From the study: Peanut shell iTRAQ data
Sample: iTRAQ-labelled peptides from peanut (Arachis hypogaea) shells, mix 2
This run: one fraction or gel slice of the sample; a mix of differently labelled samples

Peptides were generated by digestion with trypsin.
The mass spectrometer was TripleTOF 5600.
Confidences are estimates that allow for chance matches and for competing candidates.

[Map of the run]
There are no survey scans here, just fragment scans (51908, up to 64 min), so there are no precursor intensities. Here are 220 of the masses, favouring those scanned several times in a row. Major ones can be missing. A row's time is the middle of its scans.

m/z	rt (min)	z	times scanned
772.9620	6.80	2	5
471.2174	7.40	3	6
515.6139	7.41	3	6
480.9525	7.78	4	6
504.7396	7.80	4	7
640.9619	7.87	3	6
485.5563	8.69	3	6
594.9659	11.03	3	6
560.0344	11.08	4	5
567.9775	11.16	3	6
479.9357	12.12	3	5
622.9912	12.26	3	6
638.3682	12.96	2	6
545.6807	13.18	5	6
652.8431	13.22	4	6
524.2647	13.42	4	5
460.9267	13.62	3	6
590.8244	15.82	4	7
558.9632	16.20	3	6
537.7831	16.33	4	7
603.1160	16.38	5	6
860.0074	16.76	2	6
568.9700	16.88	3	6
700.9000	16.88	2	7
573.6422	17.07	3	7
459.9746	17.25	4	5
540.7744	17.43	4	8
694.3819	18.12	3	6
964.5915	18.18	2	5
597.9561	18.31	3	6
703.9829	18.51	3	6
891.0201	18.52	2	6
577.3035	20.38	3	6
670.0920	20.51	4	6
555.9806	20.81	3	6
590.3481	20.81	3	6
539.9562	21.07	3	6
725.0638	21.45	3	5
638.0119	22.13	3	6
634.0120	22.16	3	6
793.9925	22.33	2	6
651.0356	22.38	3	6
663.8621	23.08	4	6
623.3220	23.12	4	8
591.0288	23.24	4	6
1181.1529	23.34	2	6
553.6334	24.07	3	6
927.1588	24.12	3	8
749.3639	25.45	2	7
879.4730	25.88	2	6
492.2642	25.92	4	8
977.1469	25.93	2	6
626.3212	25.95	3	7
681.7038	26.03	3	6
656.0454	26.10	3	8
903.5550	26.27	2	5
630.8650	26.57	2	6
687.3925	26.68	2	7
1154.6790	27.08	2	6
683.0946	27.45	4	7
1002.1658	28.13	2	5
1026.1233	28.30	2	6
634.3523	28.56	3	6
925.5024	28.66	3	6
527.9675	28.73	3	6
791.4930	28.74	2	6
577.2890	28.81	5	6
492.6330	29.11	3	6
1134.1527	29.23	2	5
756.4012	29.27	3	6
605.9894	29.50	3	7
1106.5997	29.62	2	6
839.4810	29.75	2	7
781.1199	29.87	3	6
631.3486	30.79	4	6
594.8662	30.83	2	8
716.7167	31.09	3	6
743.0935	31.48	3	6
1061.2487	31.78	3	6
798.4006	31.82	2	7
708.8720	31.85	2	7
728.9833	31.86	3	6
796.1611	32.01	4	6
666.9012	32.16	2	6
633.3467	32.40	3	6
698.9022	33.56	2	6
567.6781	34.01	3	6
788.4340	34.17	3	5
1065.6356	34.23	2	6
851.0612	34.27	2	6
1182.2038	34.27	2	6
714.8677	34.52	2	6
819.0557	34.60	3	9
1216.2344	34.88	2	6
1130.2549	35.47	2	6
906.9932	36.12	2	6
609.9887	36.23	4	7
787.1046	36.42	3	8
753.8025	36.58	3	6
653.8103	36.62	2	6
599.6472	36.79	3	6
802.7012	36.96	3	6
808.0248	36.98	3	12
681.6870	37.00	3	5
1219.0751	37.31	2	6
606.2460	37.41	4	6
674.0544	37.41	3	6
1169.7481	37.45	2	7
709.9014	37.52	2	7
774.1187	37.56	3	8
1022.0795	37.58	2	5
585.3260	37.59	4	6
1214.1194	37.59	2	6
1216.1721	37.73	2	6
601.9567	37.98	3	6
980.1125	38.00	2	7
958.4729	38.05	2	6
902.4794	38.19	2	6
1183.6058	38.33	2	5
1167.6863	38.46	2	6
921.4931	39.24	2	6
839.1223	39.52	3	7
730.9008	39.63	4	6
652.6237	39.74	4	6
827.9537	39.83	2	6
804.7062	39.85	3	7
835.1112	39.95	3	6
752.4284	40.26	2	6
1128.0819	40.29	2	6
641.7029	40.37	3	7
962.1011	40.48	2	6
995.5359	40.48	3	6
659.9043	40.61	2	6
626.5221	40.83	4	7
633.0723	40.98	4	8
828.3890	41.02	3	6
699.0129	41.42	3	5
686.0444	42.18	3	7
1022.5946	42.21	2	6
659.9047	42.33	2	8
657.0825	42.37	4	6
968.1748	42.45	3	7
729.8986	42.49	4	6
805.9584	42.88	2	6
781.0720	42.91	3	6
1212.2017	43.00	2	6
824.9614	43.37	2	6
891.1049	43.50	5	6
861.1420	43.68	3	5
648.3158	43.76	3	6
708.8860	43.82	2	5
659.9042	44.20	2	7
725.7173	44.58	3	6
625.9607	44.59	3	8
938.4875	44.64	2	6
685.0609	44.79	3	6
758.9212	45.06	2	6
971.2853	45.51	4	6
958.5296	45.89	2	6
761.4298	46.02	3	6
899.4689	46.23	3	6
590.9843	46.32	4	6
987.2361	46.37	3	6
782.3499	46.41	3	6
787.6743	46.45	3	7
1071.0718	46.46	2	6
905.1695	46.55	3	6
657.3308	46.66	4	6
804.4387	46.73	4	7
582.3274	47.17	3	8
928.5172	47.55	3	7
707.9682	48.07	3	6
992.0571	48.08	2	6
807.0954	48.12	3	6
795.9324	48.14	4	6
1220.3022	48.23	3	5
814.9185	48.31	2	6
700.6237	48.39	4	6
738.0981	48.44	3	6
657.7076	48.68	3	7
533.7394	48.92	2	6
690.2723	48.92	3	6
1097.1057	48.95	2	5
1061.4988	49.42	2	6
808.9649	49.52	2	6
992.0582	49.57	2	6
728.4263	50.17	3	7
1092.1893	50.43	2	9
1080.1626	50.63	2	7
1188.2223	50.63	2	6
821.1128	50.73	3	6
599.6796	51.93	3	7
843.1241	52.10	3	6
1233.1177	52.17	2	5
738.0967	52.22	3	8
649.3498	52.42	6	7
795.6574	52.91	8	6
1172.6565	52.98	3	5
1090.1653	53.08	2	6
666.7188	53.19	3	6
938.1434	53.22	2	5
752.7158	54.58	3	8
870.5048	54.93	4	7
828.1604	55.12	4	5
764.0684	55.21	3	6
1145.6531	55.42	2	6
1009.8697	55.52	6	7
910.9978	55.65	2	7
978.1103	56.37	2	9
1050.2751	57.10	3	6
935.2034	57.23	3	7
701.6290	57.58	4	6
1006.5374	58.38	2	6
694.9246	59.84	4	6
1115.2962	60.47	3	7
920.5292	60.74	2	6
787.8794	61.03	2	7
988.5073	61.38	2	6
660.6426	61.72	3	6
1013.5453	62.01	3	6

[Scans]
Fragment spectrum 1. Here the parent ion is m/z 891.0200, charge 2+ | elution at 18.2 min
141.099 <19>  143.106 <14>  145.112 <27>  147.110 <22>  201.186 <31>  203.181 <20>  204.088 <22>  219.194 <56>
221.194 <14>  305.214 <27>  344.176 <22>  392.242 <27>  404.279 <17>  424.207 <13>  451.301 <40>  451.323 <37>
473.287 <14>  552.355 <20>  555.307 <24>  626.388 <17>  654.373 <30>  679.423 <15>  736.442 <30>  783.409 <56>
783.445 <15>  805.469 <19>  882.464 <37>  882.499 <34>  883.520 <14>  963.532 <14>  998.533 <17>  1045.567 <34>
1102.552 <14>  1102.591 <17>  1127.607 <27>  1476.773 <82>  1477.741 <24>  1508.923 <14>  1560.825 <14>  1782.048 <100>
Plausible peptides:
  (+304.21)-SYVEVYGVEK(+304.21), probability 0.99
From: Uncharacterized protein (Ahy_B03g061946, A0A444ZST8)
Fragment assignments:
305.214  tag ion
392.242  b(1)
451.323  y(1)
555.307  b(2)
626.388  a(3)
654.373  b(3)
679.423  y(3)
736.442  y(4)
783.409  b(4)
882.499  b(5)
1045.567  b(6)
1102.591  b(7)
1127.607  y(7)

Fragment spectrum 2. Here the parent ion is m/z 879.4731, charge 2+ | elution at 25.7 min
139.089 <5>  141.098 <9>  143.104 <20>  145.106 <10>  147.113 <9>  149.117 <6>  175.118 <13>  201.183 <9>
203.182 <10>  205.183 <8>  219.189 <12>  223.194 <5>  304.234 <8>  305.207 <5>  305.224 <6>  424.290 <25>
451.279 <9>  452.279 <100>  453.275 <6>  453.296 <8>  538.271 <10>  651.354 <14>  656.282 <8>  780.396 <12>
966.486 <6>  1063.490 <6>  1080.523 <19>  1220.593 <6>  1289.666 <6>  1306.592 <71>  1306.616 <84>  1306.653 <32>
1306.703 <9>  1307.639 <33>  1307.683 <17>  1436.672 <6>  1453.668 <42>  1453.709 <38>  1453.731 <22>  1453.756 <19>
Plausible peptides:
  (+304.21)-FPENSVELYAER, probability 0.99
From: 40S ribosomal protein S3 (Ahy_A01g001693, A0A0A6ZDX8)
Fragment assignments:
175.118  y(1)
424.290  a(1)
452.279  b(1)
538.271  y(4)
651.354  y(5)
656.282  int(PENSVE)
780.396  y(6)
966.486  y(8)
1063.490  y(9)-17
1080.523  y(9)
1306.616  y(11)

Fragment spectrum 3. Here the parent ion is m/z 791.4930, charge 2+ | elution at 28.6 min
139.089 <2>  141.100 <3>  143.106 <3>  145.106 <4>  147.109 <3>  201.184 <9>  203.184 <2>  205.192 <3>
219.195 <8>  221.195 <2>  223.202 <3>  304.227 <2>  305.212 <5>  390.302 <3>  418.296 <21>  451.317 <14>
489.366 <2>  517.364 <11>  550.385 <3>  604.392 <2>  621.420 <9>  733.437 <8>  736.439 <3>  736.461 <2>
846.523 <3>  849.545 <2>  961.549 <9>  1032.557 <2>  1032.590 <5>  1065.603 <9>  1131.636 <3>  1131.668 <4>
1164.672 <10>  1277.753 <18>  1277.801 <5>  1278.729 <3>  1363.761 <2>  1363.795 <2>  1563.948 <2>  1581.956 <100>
Plausible peptides:
  (+304.21)-LVSEIDAVK(+304.21), probability 0.99
From: Stress-response A/B barrel domain-containing protein (Ahy_A08g039458, A0A444Y7G3)
Fragment assignments:
305.212  tag ion
390.302  a(1)
418.296  b(1)
451.317  y(1)
489.366  a(2)
517.364  b(2)
550.385  y(2)
604.392  b(3)
621.420  y(3)
733.437  b(4)
736.461  y(4)
846.523  b(5)
849.545  y(5)
961.549  b(6)
1032.590  b(7)
1065.603  y(7)
1131.668  b(8)
1164.672  y(8)
1581.956  precursor

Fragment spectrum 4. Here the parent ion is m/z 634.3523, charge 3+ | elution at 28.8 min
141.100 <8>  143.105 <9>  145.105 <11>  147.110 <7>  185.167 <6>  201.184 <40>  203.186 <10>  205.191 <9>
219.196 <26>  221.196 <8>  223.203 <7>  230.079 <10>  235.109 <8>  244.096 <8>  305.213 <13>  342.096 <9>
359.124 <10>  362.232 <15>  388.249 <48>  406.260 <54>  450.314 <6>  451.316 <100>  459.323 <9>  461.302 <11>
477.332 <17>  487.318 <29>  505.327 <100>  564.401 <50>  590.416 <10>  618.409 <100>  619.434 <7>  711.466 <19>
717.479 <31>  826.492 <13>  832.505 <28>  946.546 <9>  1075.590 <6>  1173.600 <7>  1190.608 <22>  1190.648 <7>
Plausible peptides:
  (+304.21)-TVLVDNEDFLK(+304.21), probability 0.99
From: Lactoylglutathione lyase (Ahy_A04g021207, A0A445DJL0)
Fragment assignments:
305.213  tag ion
406.260  b(1)
451.316  y(1)
477.332  a(2)
487.318  b(2)-18
505.327  b(2)
564.401  y(2)
590.416  a(3)
618.409  b(3)
711.466  y(3)
717.479  b(4)
826.492  y(4)
832.505  b(5)
946.546  b(6)
1075.590  b(7)
1173.600  b(8)-17
1190.608  b(8)

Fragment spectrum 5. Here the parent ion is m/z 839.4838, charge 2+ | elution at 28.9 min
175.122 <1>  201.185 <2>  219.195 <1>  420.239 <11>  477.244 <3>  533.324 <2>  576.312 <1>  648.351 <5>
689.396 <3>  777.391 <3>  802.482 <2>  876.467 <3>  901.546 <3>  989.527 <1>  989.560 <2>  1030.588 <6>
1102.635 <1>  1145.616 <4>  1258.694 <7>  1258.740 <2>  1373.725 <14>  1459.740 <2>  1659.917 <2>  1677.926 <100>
Plausible peptides:
  (+304.21)-DIDEVILVGGSTR, probability 0.99
From: Uncharacterized protein (Ahy_B04g069270, A0A444ZC42)
Fragment assignments:
175.122  y(1)
420.239  b(1)
477.244  y(5)
533.324  b(2)
576.312  y(6)
648.351  b(3)
689.396  y(7)
777.391  b(4)
802.482  y(8)
876.467  b(5)
901.546  y(9)
989.560  b(6)
1030.588  y(10)
1102.635  b(7)
1145.616  y(11)
1258.694  y(12)
1258.740  b(9)
1677.926  precursor

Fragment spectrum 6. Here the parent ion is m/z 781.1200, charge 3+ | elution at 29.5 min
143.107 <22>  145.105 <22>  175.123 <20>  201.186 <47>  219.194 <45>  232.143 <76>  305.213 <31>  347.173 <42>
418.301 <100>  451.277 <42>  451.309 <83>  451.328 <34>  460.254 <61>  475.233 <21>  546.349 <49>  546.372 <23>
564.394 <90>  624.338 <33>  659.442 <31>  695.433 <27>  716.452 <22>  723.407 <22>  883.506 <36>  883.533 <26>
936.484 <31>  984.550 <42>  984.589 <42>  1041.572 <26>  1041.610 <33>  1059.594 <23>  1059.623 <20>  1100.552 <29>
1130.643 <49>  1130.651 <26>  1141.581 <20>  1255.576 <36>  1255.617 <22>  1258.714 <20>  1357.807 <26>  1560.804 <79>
Plausible peptides:
  (+304.21)-IQLGQGSAAQVTSTMLK(+304.21), probability 0.99
From: Mitochondrial dicarboxylate/tricarboxylate transporter DTC (Ahy_B10g106520, A0A444XBQ4)
Fragment assignments:
305.213  tag ion
418.301  b(1)
451.309  y(1)
546.349  b(2)
564.394  y(2)
659.442  b(3)
695.433  y(3)
716.452  b(4)
883.533  y(5)
984.589  y(6)
1041.610  b(8)-18
1059.623  b(8)
1130.651  b(9)
1258.714  b(10)

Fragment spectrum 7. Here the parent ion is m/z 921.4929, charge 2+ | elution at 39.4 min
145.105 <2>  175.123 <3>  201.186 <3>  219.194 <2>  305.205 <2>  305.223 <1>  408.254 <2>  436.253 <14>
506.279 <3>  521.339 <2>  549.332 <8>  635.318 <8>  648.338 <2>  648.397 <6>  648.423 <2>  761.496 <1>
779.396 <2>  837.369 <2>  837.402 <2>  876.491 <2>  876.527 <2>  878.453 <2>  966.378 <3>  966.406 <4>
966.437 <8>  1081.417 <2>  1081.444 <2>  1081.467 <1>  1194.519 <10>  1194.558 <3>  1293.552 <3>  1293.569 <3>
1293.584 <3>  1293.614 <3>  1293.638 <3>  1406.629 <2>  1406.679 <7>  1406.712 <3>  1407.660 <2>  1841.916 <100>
Plausible peptides:
  (+304.21)-MLVLDESDEMLSR, probability 0.99
From: RNA helicase (Ahy_A03g010384, A0A445DMJ3)
Fragment assignments:
408.254  a(1)
436.253  b(1)
506.279  y(4)
521.339  a(2)
549.332  b(2)
635.318  y(5)
648.397  b(3)
761.496  b(4)
837.369  y(7)
876.527  b(5)
966.406  y(8)
1081.444  y(9)
1194.519  y(10)
1293.614  y(11)
1406.679  y(12)
1841.916  precursor

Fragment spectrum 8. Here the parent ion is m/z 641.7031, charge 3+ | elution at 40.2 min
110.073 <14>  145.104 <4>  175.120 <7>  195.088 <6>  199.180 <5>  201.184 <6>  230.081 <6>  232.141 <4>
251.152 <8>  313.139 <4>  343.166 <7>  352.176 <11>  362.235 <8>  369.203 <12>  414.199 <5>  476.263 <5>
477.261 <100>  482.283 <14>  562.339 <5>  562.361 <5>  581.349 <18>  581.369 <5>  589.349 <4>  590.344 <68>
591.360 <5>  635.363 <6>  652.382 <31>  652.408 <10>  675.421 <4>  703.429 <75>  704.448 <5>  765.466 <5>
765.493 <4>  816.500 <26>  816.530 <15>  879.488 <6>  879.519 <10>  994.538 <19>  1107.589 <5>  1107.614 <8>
Plausible peptides:
  (+304.21)-GDILLIDNLAVLHGR, probability 0.99
From: TauD/TfdA-like domain-containing protein (Ahy_B08g094426, A0A444Y958)
Fragment assignments:
110.073  immonium H
175.120  y(1)
195.088  int(HG)
232.141  y(2)
251.152  int(LH)
352.176  y(3)-17
362.235  b(1)
369.203  y(3)
414.199  int(DNLA)
477.261  b(2)
482.283  y(4)
562.361  a(3)
581.349  y(5)
590.344  b(3)
635.363  y(6)-17
652.382  y(6)
703.429  b(4)
765.466  y(7)
816.500  b(5)
879.519  y(8)
994.538  y(9)
1107.614  y(10)

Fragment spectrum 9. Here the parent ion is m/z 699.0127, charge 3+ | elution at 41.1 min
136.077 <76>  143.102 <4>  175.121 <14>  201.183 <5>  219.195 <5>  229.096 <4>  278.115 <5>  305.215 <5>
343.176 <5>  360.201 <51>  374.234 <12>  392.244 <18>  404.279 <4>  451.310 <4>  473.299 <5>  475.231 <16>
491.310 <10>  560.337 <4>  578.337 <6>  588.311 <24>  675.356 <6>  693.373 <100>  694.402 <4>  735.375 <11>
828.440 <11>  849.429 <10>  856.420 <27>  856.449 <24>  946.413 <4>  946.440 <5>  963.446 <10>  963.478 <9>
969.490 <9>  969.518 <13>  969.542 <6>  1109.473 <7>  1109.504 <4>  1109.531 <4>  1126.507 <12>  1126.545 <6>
Plausible peptides:
  (+304.21)-SVSDYLYNNFLN(+0.98)GQR, probability 0.99
From: Acidic endochitinase (DS421_19g668200, A0A6B9VCC1)
Fragment assignments:
136.077  immonium Y
175.121  y(1)
278.115  int(YN)
305.215  tag ion
343.176  y(3)-17
360.201  y(3)
392.244  b(1)
473.299  b(2)-18
475.231  y(4)
491.310  b(2)
560.337  b(3)-18
578.337  b(3)
588.311  y(5)
675.356  b(4)-18
693.373  b(4)
735.375  y(6)
828.440  a(5)
849.429  y(7)
856.449  b(5)
946.440  y(8)-17
963.478  y(8)
969.518  b(6)
1109.504  y(9)-17
1126.545  y(9)

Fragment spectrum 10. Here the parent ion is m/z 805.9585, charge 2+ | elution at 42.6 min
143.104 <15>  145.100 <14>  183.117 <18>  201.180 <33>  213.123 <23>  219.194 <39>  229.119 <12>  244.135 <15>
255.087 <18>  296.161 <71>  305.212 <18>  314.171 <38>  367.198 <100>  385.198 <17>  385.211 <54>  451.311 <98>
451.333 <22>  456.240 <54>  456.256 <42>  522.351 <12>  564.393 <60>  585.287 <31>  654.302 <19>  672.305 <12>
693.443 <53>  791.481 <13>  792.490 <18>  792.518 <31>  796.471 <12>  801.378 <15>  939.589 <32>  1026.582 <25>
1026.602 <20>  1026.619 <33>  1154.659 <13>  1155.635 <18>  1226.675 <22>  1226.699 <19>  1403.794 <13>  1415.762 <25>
Plausible peptides:
  (+42.01)-AVTAAESFVEIK(+304.21), probability 0.99
From: TauD/TfdA-like domain-containing protein (Ahy_B08g094427, A0A444Y8W7)
Fragment assignments:
213.123  b(2)
229.119  int(VE)
296.161  b(3)-18
305.212  tag ion
314.171  b(3)
367.198  b(4)-18
385.211  b(4)
451.311  y(1)
456.240  b(5)
564.393  y(2)
585.287  b(6)
654.302  b(7)-18
693.443  y(3)
792.518  y(4)
801.378  b(8)-18
939.589  y(5)
1026.619  y(6)
1155.635  y(7)
1226.699  y(8)

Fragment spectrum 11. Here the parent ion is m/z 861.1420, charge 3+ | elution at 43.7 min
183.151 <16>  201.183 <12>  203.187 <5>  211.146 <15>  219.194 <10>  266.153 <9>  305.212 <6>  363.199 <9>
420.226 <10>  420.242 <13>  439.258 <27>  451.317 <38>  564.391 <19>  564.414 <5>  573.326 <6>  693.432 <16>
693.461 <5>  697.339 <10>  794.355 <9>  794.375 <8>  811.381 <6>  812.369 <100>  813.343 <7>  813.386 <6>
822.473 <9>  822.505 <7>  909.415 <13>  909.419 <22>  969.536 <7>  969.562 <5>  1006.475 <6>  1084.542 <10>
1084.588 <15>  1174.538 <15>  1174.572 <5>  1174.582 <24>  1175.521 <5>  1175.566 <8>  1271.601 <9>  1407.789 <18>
Plausible peptides:
  (+304.21)-DYNDPPPAPLIDFEELK(+304.21), probability 0.99
From: Aquaporin (Ahy_A08g039306, A0A445BVX6)
Fragment assignments:
305.212  tag ion
363.199  int(PPPA)
420.242  b(1)
451.317  y(1)
693.432  y(3)
697.339  b(3)
794.355  b(4)-18
812.369  b(4)
822.473  y(4)
909.419  b(5)
969.562  y(5)
1006.475  b(6)
1084.588  y(6)
1174.572  b(8)
1271.601  b(9)
1407.789  y(9)

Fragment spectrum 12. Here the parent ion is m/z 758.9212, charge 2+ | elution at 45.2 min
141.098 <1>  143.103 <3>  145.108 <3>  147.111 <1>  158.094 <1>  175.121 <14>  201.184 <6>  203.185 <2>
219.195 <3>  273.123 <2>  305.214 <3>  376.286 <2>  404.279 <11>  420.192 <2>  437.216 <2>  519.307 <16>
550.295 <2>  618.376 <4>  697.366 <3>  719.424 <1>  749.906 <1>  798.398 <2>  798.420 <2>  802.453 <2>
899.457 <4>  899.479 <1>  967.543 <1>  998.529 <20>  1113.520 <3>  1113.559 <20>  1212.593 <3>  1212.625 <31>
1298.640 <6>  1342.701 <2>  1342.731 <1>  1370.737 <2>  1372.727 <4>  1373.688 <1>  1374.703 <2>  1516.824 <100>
Plausible peptides:
  (+304.21)-VDVTTFLFDR, probability 0.99
From: Agglutinin (DS421_19g665300, A0A6B9VCJ7)
Fragment assignments:
158.094  y(1)-17
175.121  y(1)
273.123  y(2)-17
305.214  tag ion
376.286  a(1)
404.279  b(1)
420.192  y(3)-17
437.216  y(3)
519.307  b(2)
550.295  y(4)
618.376  b(3)
697.366  y(5)
719.424  b(4)
749.906  precursor-18^2+
798.420  y(6)
802.453  b(5)-18
899.457  y(7)
967.543  b(6)
998.529  y(8)
1113.559  y(9)
1342.731  b(9)
1516.824  precursor

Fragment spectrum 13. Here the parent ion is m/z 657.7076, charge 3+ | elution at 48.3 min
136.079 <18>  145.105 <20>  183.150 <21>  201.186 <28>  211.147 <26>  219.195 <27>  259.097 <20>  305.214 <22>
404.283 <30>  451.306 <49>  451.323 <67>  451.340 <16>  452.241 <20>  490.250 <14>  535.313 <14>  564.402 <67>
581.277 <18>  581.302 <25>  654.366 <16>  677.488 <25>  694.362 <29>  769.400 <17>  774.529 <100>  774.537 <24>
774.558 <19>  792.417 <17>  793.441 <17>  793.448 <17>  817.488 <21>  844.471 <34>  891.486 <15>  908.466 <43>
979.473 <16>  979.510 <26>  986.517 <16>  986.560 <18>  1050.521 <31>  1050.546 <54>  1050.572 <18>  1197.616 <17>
Plausible peptides:
  (+304.21)-M(+15.99)ELVDAAFPLLK(+304.21), probability 0.99
From: malate dehydrogenase (Ahy_B09g097821, A0A444XPX7)
Fragment assignments:
305.214  tag ion
451.323  y(1)
452.241  b(1)
564.402  y(2)
677.488  y(3)
694.362  b(3)
774.537  y(4)
793.441  b(4)
844.471  b(5)-64
908.466  b(5)
979.510  b(6)
1050.546  b(7)
1197.616  b(8)

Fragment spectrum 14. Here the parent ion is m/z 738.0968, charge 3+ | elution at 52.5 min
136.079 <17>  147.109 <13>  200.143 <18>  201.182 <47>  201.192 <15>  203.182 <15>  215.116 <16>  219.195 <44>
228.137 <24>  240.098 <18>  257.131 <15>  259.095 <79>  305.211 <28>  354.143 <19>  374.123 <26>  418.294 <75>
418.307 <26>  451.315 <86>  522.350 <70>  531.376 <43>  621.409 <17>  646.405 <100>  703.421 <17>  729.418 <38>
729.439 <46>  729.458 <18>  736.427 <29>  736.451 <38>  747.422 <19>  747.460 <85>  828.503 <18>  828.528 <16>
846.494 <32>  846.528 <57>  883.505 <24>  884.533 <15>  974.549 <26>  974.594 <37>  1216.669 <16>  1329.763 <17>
Plausible peptides:
  (+304.21)-LLDTVQQNLFDVAK(+304.21), probability 0.99
From: proline--tRNA ligase (Ahy_B06g080798, A0A444YJ19)
Fragment assignments:
305.211  tag ion
418.294  b(1)
451.315  y(1)
522.350  y(2)
531.376  b(2)
621.409  y(3)
646.405  b(3)
729.439  b(4)-18
736.451  y(4)
747.460  b(4)
828.503  b(5)-18
846.528  b(5)
883.505  y(5)
974.594  b(6)
1216.669  b(8)
1329.763  b(9)

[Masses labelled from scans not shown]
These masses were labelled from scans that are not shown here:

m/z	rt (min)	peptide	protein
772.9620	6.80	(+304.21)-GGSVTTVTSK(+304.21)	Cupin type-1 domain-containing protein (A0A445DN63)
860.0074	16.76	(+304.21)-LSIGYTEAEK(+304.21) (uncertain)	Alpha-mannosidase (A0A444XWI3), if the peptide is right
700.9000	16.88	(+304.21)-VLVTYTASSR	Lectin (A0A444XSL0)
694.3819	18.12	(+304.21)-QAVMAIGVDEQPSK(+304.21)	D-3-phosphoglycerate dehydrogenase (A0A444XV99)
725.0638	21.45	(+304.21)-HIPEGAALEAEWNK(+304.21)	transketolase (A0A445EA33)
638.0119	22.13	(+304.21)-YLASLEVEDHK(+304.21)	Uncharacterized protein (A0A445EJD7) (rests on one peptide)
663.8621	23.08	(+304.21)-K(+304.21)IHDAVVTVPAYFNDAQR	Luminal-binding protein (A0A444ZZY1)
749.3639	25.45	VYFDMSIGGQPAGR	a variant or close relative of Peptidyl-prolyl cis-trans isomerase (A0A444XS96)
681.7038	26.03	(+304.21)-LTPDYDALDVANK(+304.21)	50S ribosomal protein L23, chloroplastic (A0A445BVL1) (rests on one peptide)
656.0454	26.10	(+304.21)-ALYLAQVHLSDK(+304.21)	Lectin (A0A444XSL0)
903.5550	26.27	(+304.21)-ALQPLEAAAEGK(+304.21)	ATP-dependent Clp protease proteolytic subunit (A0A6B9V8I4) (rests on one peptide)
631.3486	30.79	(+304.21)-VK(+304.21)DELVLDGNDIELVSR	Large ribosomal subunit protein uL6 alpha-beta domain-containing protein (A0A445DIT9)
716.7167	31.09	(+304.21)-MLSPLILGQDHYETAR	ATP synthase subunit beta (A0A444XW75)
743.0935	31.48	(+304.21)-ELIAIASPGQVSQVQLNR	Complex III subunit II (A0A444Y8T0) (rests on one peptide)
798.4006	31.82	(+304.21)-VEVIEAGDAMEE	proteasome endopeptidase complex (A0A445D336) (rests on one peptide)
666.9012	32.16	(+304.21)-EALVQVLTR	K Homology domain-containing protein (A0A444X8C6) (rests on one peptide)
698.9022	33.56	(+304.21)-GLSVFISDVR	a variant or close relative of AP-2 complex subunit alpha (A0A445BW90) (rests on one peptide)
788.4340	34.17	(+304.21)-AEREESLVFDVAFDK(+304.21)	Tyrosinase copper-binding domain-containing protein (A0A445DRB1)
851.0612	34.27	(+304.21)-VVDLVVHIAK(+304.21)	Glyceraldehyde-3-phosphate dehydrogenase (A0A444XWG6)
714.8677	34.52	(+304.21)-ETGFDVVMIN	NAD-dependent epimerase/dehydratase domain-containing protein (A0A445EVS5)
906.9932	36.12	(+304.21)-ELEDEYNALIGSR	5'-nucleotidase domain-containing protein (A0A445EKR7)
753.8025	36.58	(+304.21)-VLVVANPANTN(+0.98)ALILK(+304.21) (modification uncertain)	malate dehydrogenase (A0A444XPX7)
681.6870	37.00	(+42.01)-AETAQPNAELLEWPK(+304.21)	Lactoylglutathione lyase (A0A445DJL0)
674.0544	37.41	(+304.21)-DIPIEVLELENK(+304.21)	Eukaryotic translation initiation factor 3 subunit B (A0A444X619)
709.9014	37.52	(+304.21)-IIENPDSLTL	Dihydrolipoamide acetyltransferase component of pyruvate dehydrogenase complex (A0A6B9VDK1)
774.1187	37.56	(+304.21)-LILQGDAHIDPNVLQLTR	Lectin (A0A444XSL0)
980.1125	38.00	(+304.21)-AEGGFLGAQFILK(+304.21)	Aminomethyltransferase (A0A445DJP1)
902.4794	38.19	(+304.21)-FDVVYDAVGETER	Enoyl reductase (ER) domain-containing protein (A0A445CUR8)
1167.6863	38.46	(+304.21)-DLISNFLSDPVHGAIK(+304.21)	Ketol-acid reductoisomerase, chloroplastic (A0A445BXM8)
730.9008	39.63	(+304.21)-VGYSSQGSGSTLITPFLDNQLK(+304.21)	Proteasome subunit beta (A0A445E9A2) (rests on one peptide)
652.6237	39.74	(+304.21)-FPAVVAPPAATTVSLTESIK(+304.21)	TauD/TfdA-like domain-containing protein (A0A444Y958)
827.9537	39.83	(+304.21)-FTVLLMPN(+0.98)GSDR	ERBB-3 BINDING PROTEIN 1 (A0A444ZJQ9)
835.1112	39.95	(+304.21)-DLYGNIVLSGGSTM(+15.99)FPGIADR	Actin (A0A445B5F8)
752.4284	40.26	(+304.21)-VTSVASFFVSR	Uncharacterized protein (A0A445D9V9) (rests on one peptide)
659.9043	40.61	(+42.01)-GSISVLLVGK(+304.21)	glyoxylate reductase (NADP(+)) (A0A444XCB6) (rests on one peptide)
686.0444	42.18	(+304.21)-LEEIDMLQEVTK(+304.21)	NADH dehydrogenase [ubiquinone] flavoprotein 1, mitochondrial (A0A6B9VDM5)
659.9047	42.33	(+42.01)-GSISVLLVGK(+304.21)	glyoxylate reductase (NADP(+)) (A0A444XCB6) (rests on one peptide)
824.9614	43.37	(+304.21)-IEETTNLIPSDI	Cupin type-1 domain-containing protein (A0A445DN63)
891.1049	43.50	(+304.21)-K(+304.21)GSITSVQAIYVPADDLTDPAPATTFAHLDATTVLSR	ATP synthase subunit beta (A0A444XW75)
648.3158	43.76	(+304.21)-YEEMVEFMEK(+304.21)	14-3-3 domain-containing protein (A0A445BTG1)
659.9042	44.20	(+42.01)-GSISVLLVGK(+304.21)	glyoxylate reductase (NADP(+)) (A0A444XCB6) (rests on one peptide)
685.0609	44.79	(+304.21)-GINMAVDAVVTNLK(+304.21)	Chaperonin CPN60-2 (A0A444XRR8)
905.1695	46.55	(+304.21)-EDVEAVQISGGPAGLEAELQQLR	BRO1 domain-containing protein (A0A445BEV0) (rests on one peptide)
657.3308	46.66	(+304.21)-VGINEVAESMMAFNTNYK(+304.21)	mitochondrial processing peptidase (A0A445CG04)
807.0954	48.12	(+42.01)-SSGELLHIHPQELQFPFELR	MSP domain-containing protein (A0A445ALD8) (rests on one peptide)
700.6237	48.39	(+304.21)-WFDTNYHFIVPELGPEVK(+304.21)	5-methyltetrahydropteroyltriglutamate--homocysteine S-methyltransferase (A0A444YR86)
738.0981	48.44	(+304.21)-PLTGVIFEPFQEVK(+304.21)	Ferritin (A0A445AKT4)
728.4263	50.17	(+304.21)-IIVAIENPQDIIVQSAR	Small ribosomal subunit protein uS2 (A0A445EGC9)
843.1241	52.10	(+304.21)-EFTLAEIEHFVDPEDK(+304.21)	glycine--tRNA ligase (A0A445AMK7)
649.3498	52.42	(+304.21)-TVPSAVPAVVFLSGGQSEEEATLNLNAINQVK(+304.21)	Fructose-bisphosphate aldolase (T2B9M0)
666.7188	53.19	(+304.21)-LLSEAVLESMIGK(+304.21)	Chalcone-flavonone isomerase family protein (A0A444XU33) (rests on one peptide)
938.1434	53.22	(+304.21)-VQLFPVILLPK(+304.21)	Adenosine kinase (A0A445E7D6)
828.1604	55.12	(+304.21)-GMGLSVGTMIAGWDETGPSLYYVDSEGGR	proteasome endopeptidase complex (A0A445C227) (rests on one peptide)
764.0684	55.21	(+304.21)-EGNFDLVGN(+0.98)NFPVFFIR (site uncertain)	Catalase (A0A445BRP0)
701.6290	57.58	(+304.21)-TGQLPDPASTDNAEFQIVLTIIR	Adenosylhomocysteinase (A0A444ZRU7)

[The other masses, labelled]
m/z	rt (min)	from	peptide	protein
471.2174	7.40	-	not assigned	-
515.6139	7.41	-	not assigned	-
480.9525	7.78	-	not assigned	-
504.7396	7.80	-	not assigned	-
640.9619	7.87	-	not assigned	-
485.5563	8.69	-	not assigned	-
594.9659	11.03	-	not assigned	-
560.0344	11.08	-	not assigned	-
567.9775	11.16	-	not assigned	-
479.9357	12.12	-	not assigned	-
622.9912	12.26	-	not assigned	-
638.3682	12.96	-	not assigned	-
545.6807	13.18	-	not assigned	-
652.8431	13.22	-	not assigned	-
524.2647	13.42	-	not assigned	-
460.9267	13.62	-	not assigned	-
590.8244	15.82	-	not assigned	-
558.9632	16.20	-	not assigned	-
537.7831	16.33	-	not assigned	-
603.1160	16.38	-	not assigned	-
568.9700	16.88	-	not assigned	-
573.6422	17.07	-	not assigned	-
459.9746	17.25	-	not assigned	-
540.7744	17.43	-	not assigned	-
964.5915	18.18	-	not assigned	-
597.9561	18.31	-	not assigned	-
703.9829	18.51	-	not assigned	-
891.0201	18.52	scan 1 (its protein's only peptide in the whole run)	(+304.21)-SYVEVYGVEK(+304.21)	Uncharacterized protein (A0A444ZST8) (rests on one peptide)
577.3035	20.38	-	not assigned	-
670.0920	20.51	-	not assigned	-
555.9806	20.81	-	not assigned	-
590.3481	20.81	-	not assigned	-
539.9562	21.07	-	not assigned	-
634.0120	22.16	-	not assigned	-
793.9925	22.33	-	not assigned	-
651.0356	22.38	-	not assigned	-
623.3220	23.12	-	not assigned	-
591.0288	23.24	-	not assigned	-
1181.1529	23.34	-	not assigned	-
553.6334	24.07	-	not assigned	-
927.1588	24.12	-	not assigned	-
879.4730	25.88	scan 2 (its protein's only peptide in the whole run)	(+304.21)-FPENSVELYAER	40S ribosomal protein S3 (A0A0A6ZDX8) (rests on one peptide)
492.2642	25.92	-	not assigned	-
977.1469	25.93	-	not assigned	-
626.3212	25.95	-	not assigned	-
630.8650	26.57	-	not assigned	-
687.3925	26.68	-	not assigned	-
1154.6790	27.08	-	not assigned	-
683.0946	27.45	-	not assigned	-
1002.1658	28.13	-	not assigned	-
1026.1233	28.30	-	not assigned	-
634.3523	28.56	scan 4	(+304.21)-TVLVDNEDFLK(+304.21)	Lactoylglutathione lyase (A0A445DJL0)
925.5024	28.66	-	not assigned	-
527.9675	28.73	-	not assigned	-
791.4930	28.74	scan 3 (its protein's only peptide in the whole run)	(+304.21)-LVSEIDAVK(+304.21)	Stress-response A/B barrel domain-containing protein (A0A444Y7G3) (rests on one peptide)
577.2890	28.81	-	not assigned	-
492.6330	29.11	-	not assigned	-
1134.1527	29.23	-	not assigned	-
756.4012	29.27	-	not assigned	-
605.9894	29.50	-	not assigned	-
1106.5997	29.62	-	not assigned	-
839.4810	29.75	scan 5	(+304.21)-DIDEVILVGGSTR	Uncharacterized protein (A0A444ZC42)
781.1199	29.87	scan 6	(+304.21)-IQLGQGSAAQVTSTMLK(+304.21)	Mitochondrial dicarboxylate/tricarboxylate transporter DTC (A0A444XBQ4)
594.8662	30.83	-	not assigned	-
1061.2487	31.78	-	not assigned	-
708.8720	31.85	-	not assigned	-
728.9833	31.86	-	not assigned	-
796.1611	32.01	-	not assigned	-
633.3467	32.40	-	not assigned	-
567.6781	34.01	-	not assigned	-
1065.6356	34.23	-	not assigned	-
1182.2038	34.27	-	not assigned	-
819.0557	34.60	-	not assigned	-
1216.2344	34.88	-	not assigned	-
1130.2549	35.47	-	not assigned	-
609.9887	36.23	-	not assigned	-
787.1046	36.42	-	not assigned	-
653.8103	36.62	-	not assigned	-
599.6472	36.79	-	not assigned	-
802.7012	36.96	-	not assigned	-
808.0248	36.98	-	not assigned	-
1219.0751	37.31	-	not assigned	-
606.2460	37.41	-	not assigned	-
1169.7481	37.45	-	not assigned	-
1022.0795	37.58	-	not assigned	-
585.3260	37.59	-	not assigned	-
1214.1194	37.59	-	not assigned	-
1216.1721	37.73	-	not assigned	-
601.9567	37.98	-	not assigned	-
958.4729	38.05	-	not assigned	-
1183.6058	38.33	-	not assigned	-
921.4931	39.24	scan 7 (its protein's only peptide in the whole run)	(+304.21)-MLVLDESDEMLSR	RNA helicase (A0A445DMJ3) (rests on one peptide)
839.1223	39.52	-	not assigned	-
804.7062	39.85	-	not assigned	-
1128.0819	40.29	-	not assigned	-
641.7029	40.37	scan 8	(+304.21)-GDILLIDNLAVLHGR	TauD/TfdA-like domain-containing protein (A0A444Y958)
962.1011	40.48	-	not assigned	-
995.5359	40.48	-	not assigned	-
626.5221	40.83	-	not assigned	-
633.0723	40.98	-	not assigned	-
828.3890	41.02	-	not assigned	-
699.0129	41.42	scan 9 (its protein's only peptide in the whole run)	(+304.21)-SVSDYLYNNFLN(+0.98)GQR	Acidic endochitinase (A0A6B9VCC1) (rests on one peptide)
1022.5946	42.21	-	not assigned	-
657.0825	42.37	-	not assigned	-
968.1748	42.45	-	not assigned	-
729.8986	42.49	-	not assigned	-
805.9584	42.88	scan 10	(+42.01)-AVTAAESFVEIK(+304.21)	TauD/TfdA-like domain-containing protein (A0A444Y8W7)
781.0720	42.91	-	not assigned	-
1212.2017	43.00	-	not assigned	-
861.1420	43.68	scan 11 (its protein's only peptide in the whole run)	(+304.21)-DYNDPPPAPLIDFEELK(+304.21)	Aquaporin (A0A445BVX6) (rests on one peptide)
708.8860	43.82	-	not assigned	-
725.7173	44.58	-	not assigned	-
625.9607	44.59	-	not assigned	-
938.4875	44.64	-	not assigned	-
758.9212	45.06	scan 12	(+304.21)-VDVTTFLFDR	Agglutinin (A0A6B9VCJ7)
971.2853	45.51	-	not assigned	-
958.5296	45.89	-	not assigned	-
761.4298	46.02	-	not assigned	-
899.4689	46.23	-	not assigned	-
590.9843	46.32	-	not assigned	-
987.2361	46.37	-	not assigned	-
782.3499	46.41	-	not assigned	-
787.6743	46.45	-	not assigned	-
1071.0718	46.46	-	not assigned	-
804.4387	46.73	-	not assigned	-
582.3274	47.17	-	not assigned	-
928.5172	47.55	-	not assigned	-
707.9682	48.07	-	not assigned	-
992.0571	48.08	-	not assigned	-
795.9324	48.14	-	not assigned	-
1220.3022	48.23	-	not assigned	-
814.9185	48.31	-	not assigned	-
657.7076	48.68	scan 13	(+304.21)-M(+15.99)ELVDAAFPLLK(+304.21)	malate dehydrogenase (A0A444XPX7)
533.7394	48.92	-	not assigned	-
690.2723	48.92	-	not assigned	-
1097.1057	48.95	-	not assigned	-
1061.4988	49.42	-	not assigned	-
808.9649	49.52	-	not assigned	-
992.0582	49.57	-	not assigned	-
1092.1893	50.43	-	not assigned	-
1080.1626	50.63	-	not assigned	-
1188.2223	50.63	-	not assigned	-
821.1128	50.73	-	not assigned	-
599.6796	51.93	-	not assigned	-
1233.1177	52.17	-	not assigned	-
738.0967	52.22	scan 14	(+304.21)-LLDTVQQNLFDVAK(+304.21)	proline--tRNA ligase (A0A444YJ19)
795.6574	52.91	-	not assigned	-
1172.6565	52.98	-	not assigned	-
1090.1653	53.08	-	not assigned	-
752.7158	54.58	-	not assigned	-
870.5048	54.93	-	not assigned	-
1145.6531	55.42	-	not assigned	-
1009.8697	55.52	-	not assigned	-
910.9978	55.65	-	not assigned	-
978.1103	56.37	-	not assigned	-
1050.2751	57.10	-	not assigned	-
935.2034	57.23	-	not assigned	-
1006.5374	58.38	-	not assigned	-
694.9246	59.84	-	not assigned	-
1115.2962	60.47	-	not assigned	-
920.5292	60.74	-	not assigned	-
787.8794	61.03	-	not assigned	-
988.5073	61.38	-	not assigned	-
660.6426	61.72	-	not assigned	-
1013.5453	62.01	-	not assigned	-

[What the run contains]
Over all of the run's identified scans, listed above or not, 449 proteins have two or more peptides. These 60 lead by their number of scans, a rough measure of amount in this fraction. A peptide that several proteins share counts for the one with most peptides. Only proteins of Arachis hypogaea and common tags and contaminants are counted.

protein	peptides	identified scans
Lectin (Ahy_B09g098987, A0A444XSL0)	14	166
Glyceraldehyde-3-phosphate dehydrogenase (Ahy_B08g088981, A0A444XWG6)	7	113
5-methyltetrahydropteroyltriglutamate--homocysteine S-methyltransferase (Ahy_B06g084100, A0A444YR86)	9	72
Chaperonin CPN60-2 (Ahy_B09g098393, A0A444XRR8)	9	69
Fructose-bisphosphate aldolase (Ahy_A07g032979, T2B9M0)	3	69
Tyrosinase copper-binding domain-containing protein (Ahy_A03g010959, A0A445DP80)	2	61
Alpha-methyl-mannoside-specific lectin (Q70DJ5)	2	52
ATP synthase subunit beta (Ahy_B09g099922, A0A444XW75)	13	48
Tyrosinase copper-binding domain-containing protein (Ahy_A03g011634, A0A445DRA1)	6	46
Enoyl reductase (ER) domain-containing protein (Ahy_A03g012282, A0A445DSZ0)	2	42
Legume lectin domain-containing protein (Ahy_A09g041438, A0A445BCR7)	10	40
Superoxide dismutase (Ahy_B10g104164, A0A444X4W6)	4	39
30S ribosomal protein S8, chloroplastic (Ahy_B09g100076, A0A444XVM3)	2	34
Peptidase A1 domain-containing protein (Ahy_A07g033407, A0A445C9G1)	6	33
Elongation factor 1-alpha (Ahy_A09g041498, A0A445BD10)	7	32
Glutaredoxin-dependent peroxiredoxin (Ahy_B05g074802, Q06H32)	3	32
Lipoxygenase (Ahy_A09g045482, A0A445BMH6)	12	28
S-adenosylmethionine synthase (Ahy_B06g080772, A0A444YIX8)	6	27
Enoyl reductase (ER) domain-containing protein (Ahy_A06g029967, A0A445CUR8)	4	27
malate dehydrogenase (Ahy_B09g097821, A0A444XPX7)	5	26
Acetoacetyl-coenzyme A thiolase (ACAT, A0A0R4UZT6)	4	25
Legume lectin domain-containing protein (Ahy_A07g036498, A0A445CGD5)	3	24
Luminal-binding protein (Ahy_B03g064609, A0A444ZZY1)	7	23
Peptidyl-prolyl cis-trans isomerase (Ahy_B09g098848, A0A444XS96)	5	23
TauD/TfdA-like domain-containing protein (Ahy_B08g094426, A0A444Y958)	2	23
Catalase (Ahy_A08g037744, A0A445BRP0)	8	22
phosphopyruvate hydratase (Ahy_B06g082926, A0A444YP26)	6	22
Guanosine nucleotide diphosphate dissociation inhibitor (Ahy_B03g062363, A0A444ZU42)	3	22
Tubulin alpha chain (Ahy_A07g033303, A0A445BU13)	2	22
phosphoglucomutase (alpha-D-glucose-1,6-bisphosphate-dependent) (Ahy_A05g022320, A0A444Z2W0)	4	21
Heat shock 70 kDa protein, mitochondrial (Ahy_A10g050887, A0A445BAR6)	3	21
dihydrolipoyl dehydrogenase (Ahy_B01g055548, A0A445AWI7)	3	20
Tyrosinase copper-binding domain-containing protein (Ahy_B03g063277, A0A444ZWV1)	3	20
Tyrosinase copper-binding domain-containing protein (Ahy_A03g011642, A0A445DRB1)	3	20
Actin (Ahy_A10g048551, A0A445B5F8)	7	19
Tr-type G domain-containing protein (Ahy_B08g091358, A0A444Y212)	8	18
Cupin type-1 domain-containing protein (Ahy_A03g010686, A0A445DN63)	4	18
Superoxide dismutase [Cu-Zn] (Ahy_A03g016970, A0A445E4U2)	3	18
Lactoylglutathione lyase (Ahy_A04g021207, A0A445DJL0)	3	17
Malic enzyme (Ahy_A05g023259, A0A445D2W2)	7	16
Aconitate hydratase (Ahy_A03g015651, A0A445E1C3)	6	16
Leucine-rich repeat-containing N-terminal plant-type domain-containing protein (Ahy_A03g010486, A0A445DM99)	2	16
Alpha-1,4 glucan phosphorylase (Ahy_A10g047551, A0A445B2U3)	6	15
Uncharacterized protein (Ahy_B04g069270, A0A444ZC42)	2	15
Plasma membrane ATPase (Ahy_B01g057026, A0A445B027)	9	14
D-3-phosphoglycerate dehydrogenase (Ahy_B09g099960, A0A444XV99)	7	14
mitochondrial processing peptidase (Ahy_A07g036377, A0A445CG04)	3	14
Phospho-2-dehydro-3-deoxyheptonate aldolase (Ahy_A10g050833, A0A445BAL3)	3	14
Heat shock cognate 70 kDa protein (Ahy_B03g068396, A0A445A9Y6)	5	13
Phospholipase D (plda2, Q2HWT8)	4	13
AAA+ ATPase domain-containing protein (Ahy_B06g081011, A0A444YJW3)	4	13
Inosine-5'-monophosphate dehydrogenase (Ahy_A02g006598, A0A445EAD2)	2	13
Uncharacterized protein (Ahy_B05g074262, A0A444YYD4)	2	13
Translation elongation factor EF1B beta/delta subunit guanine nucleotide exchange domain-containing protein (Ahy_B03g068326, A0A445A9D0)	2	13
26S proteasome non-ATPase regulatory subunit 2 homolog (Ahy_A03g015199, A0A445E060)	5	12
ATP synthase subunit beta, plastid (Ahy_B02g059665, A0A445AGZ1)	5	12
Lipoxygenase (Ahy_A09g045487, A0A445BMH5)	4	12
Cell division cycle protein 48 (Ahy_A06g028577, A0A445CRD7)	4	12
Water stress and hypersensitive response domain-containing protein (Ahy_A07g031510, A0A445C427)	4	12
14-3-3 domain-containing protein (Ahy_A08g038456, A0A445BTG1)	4	12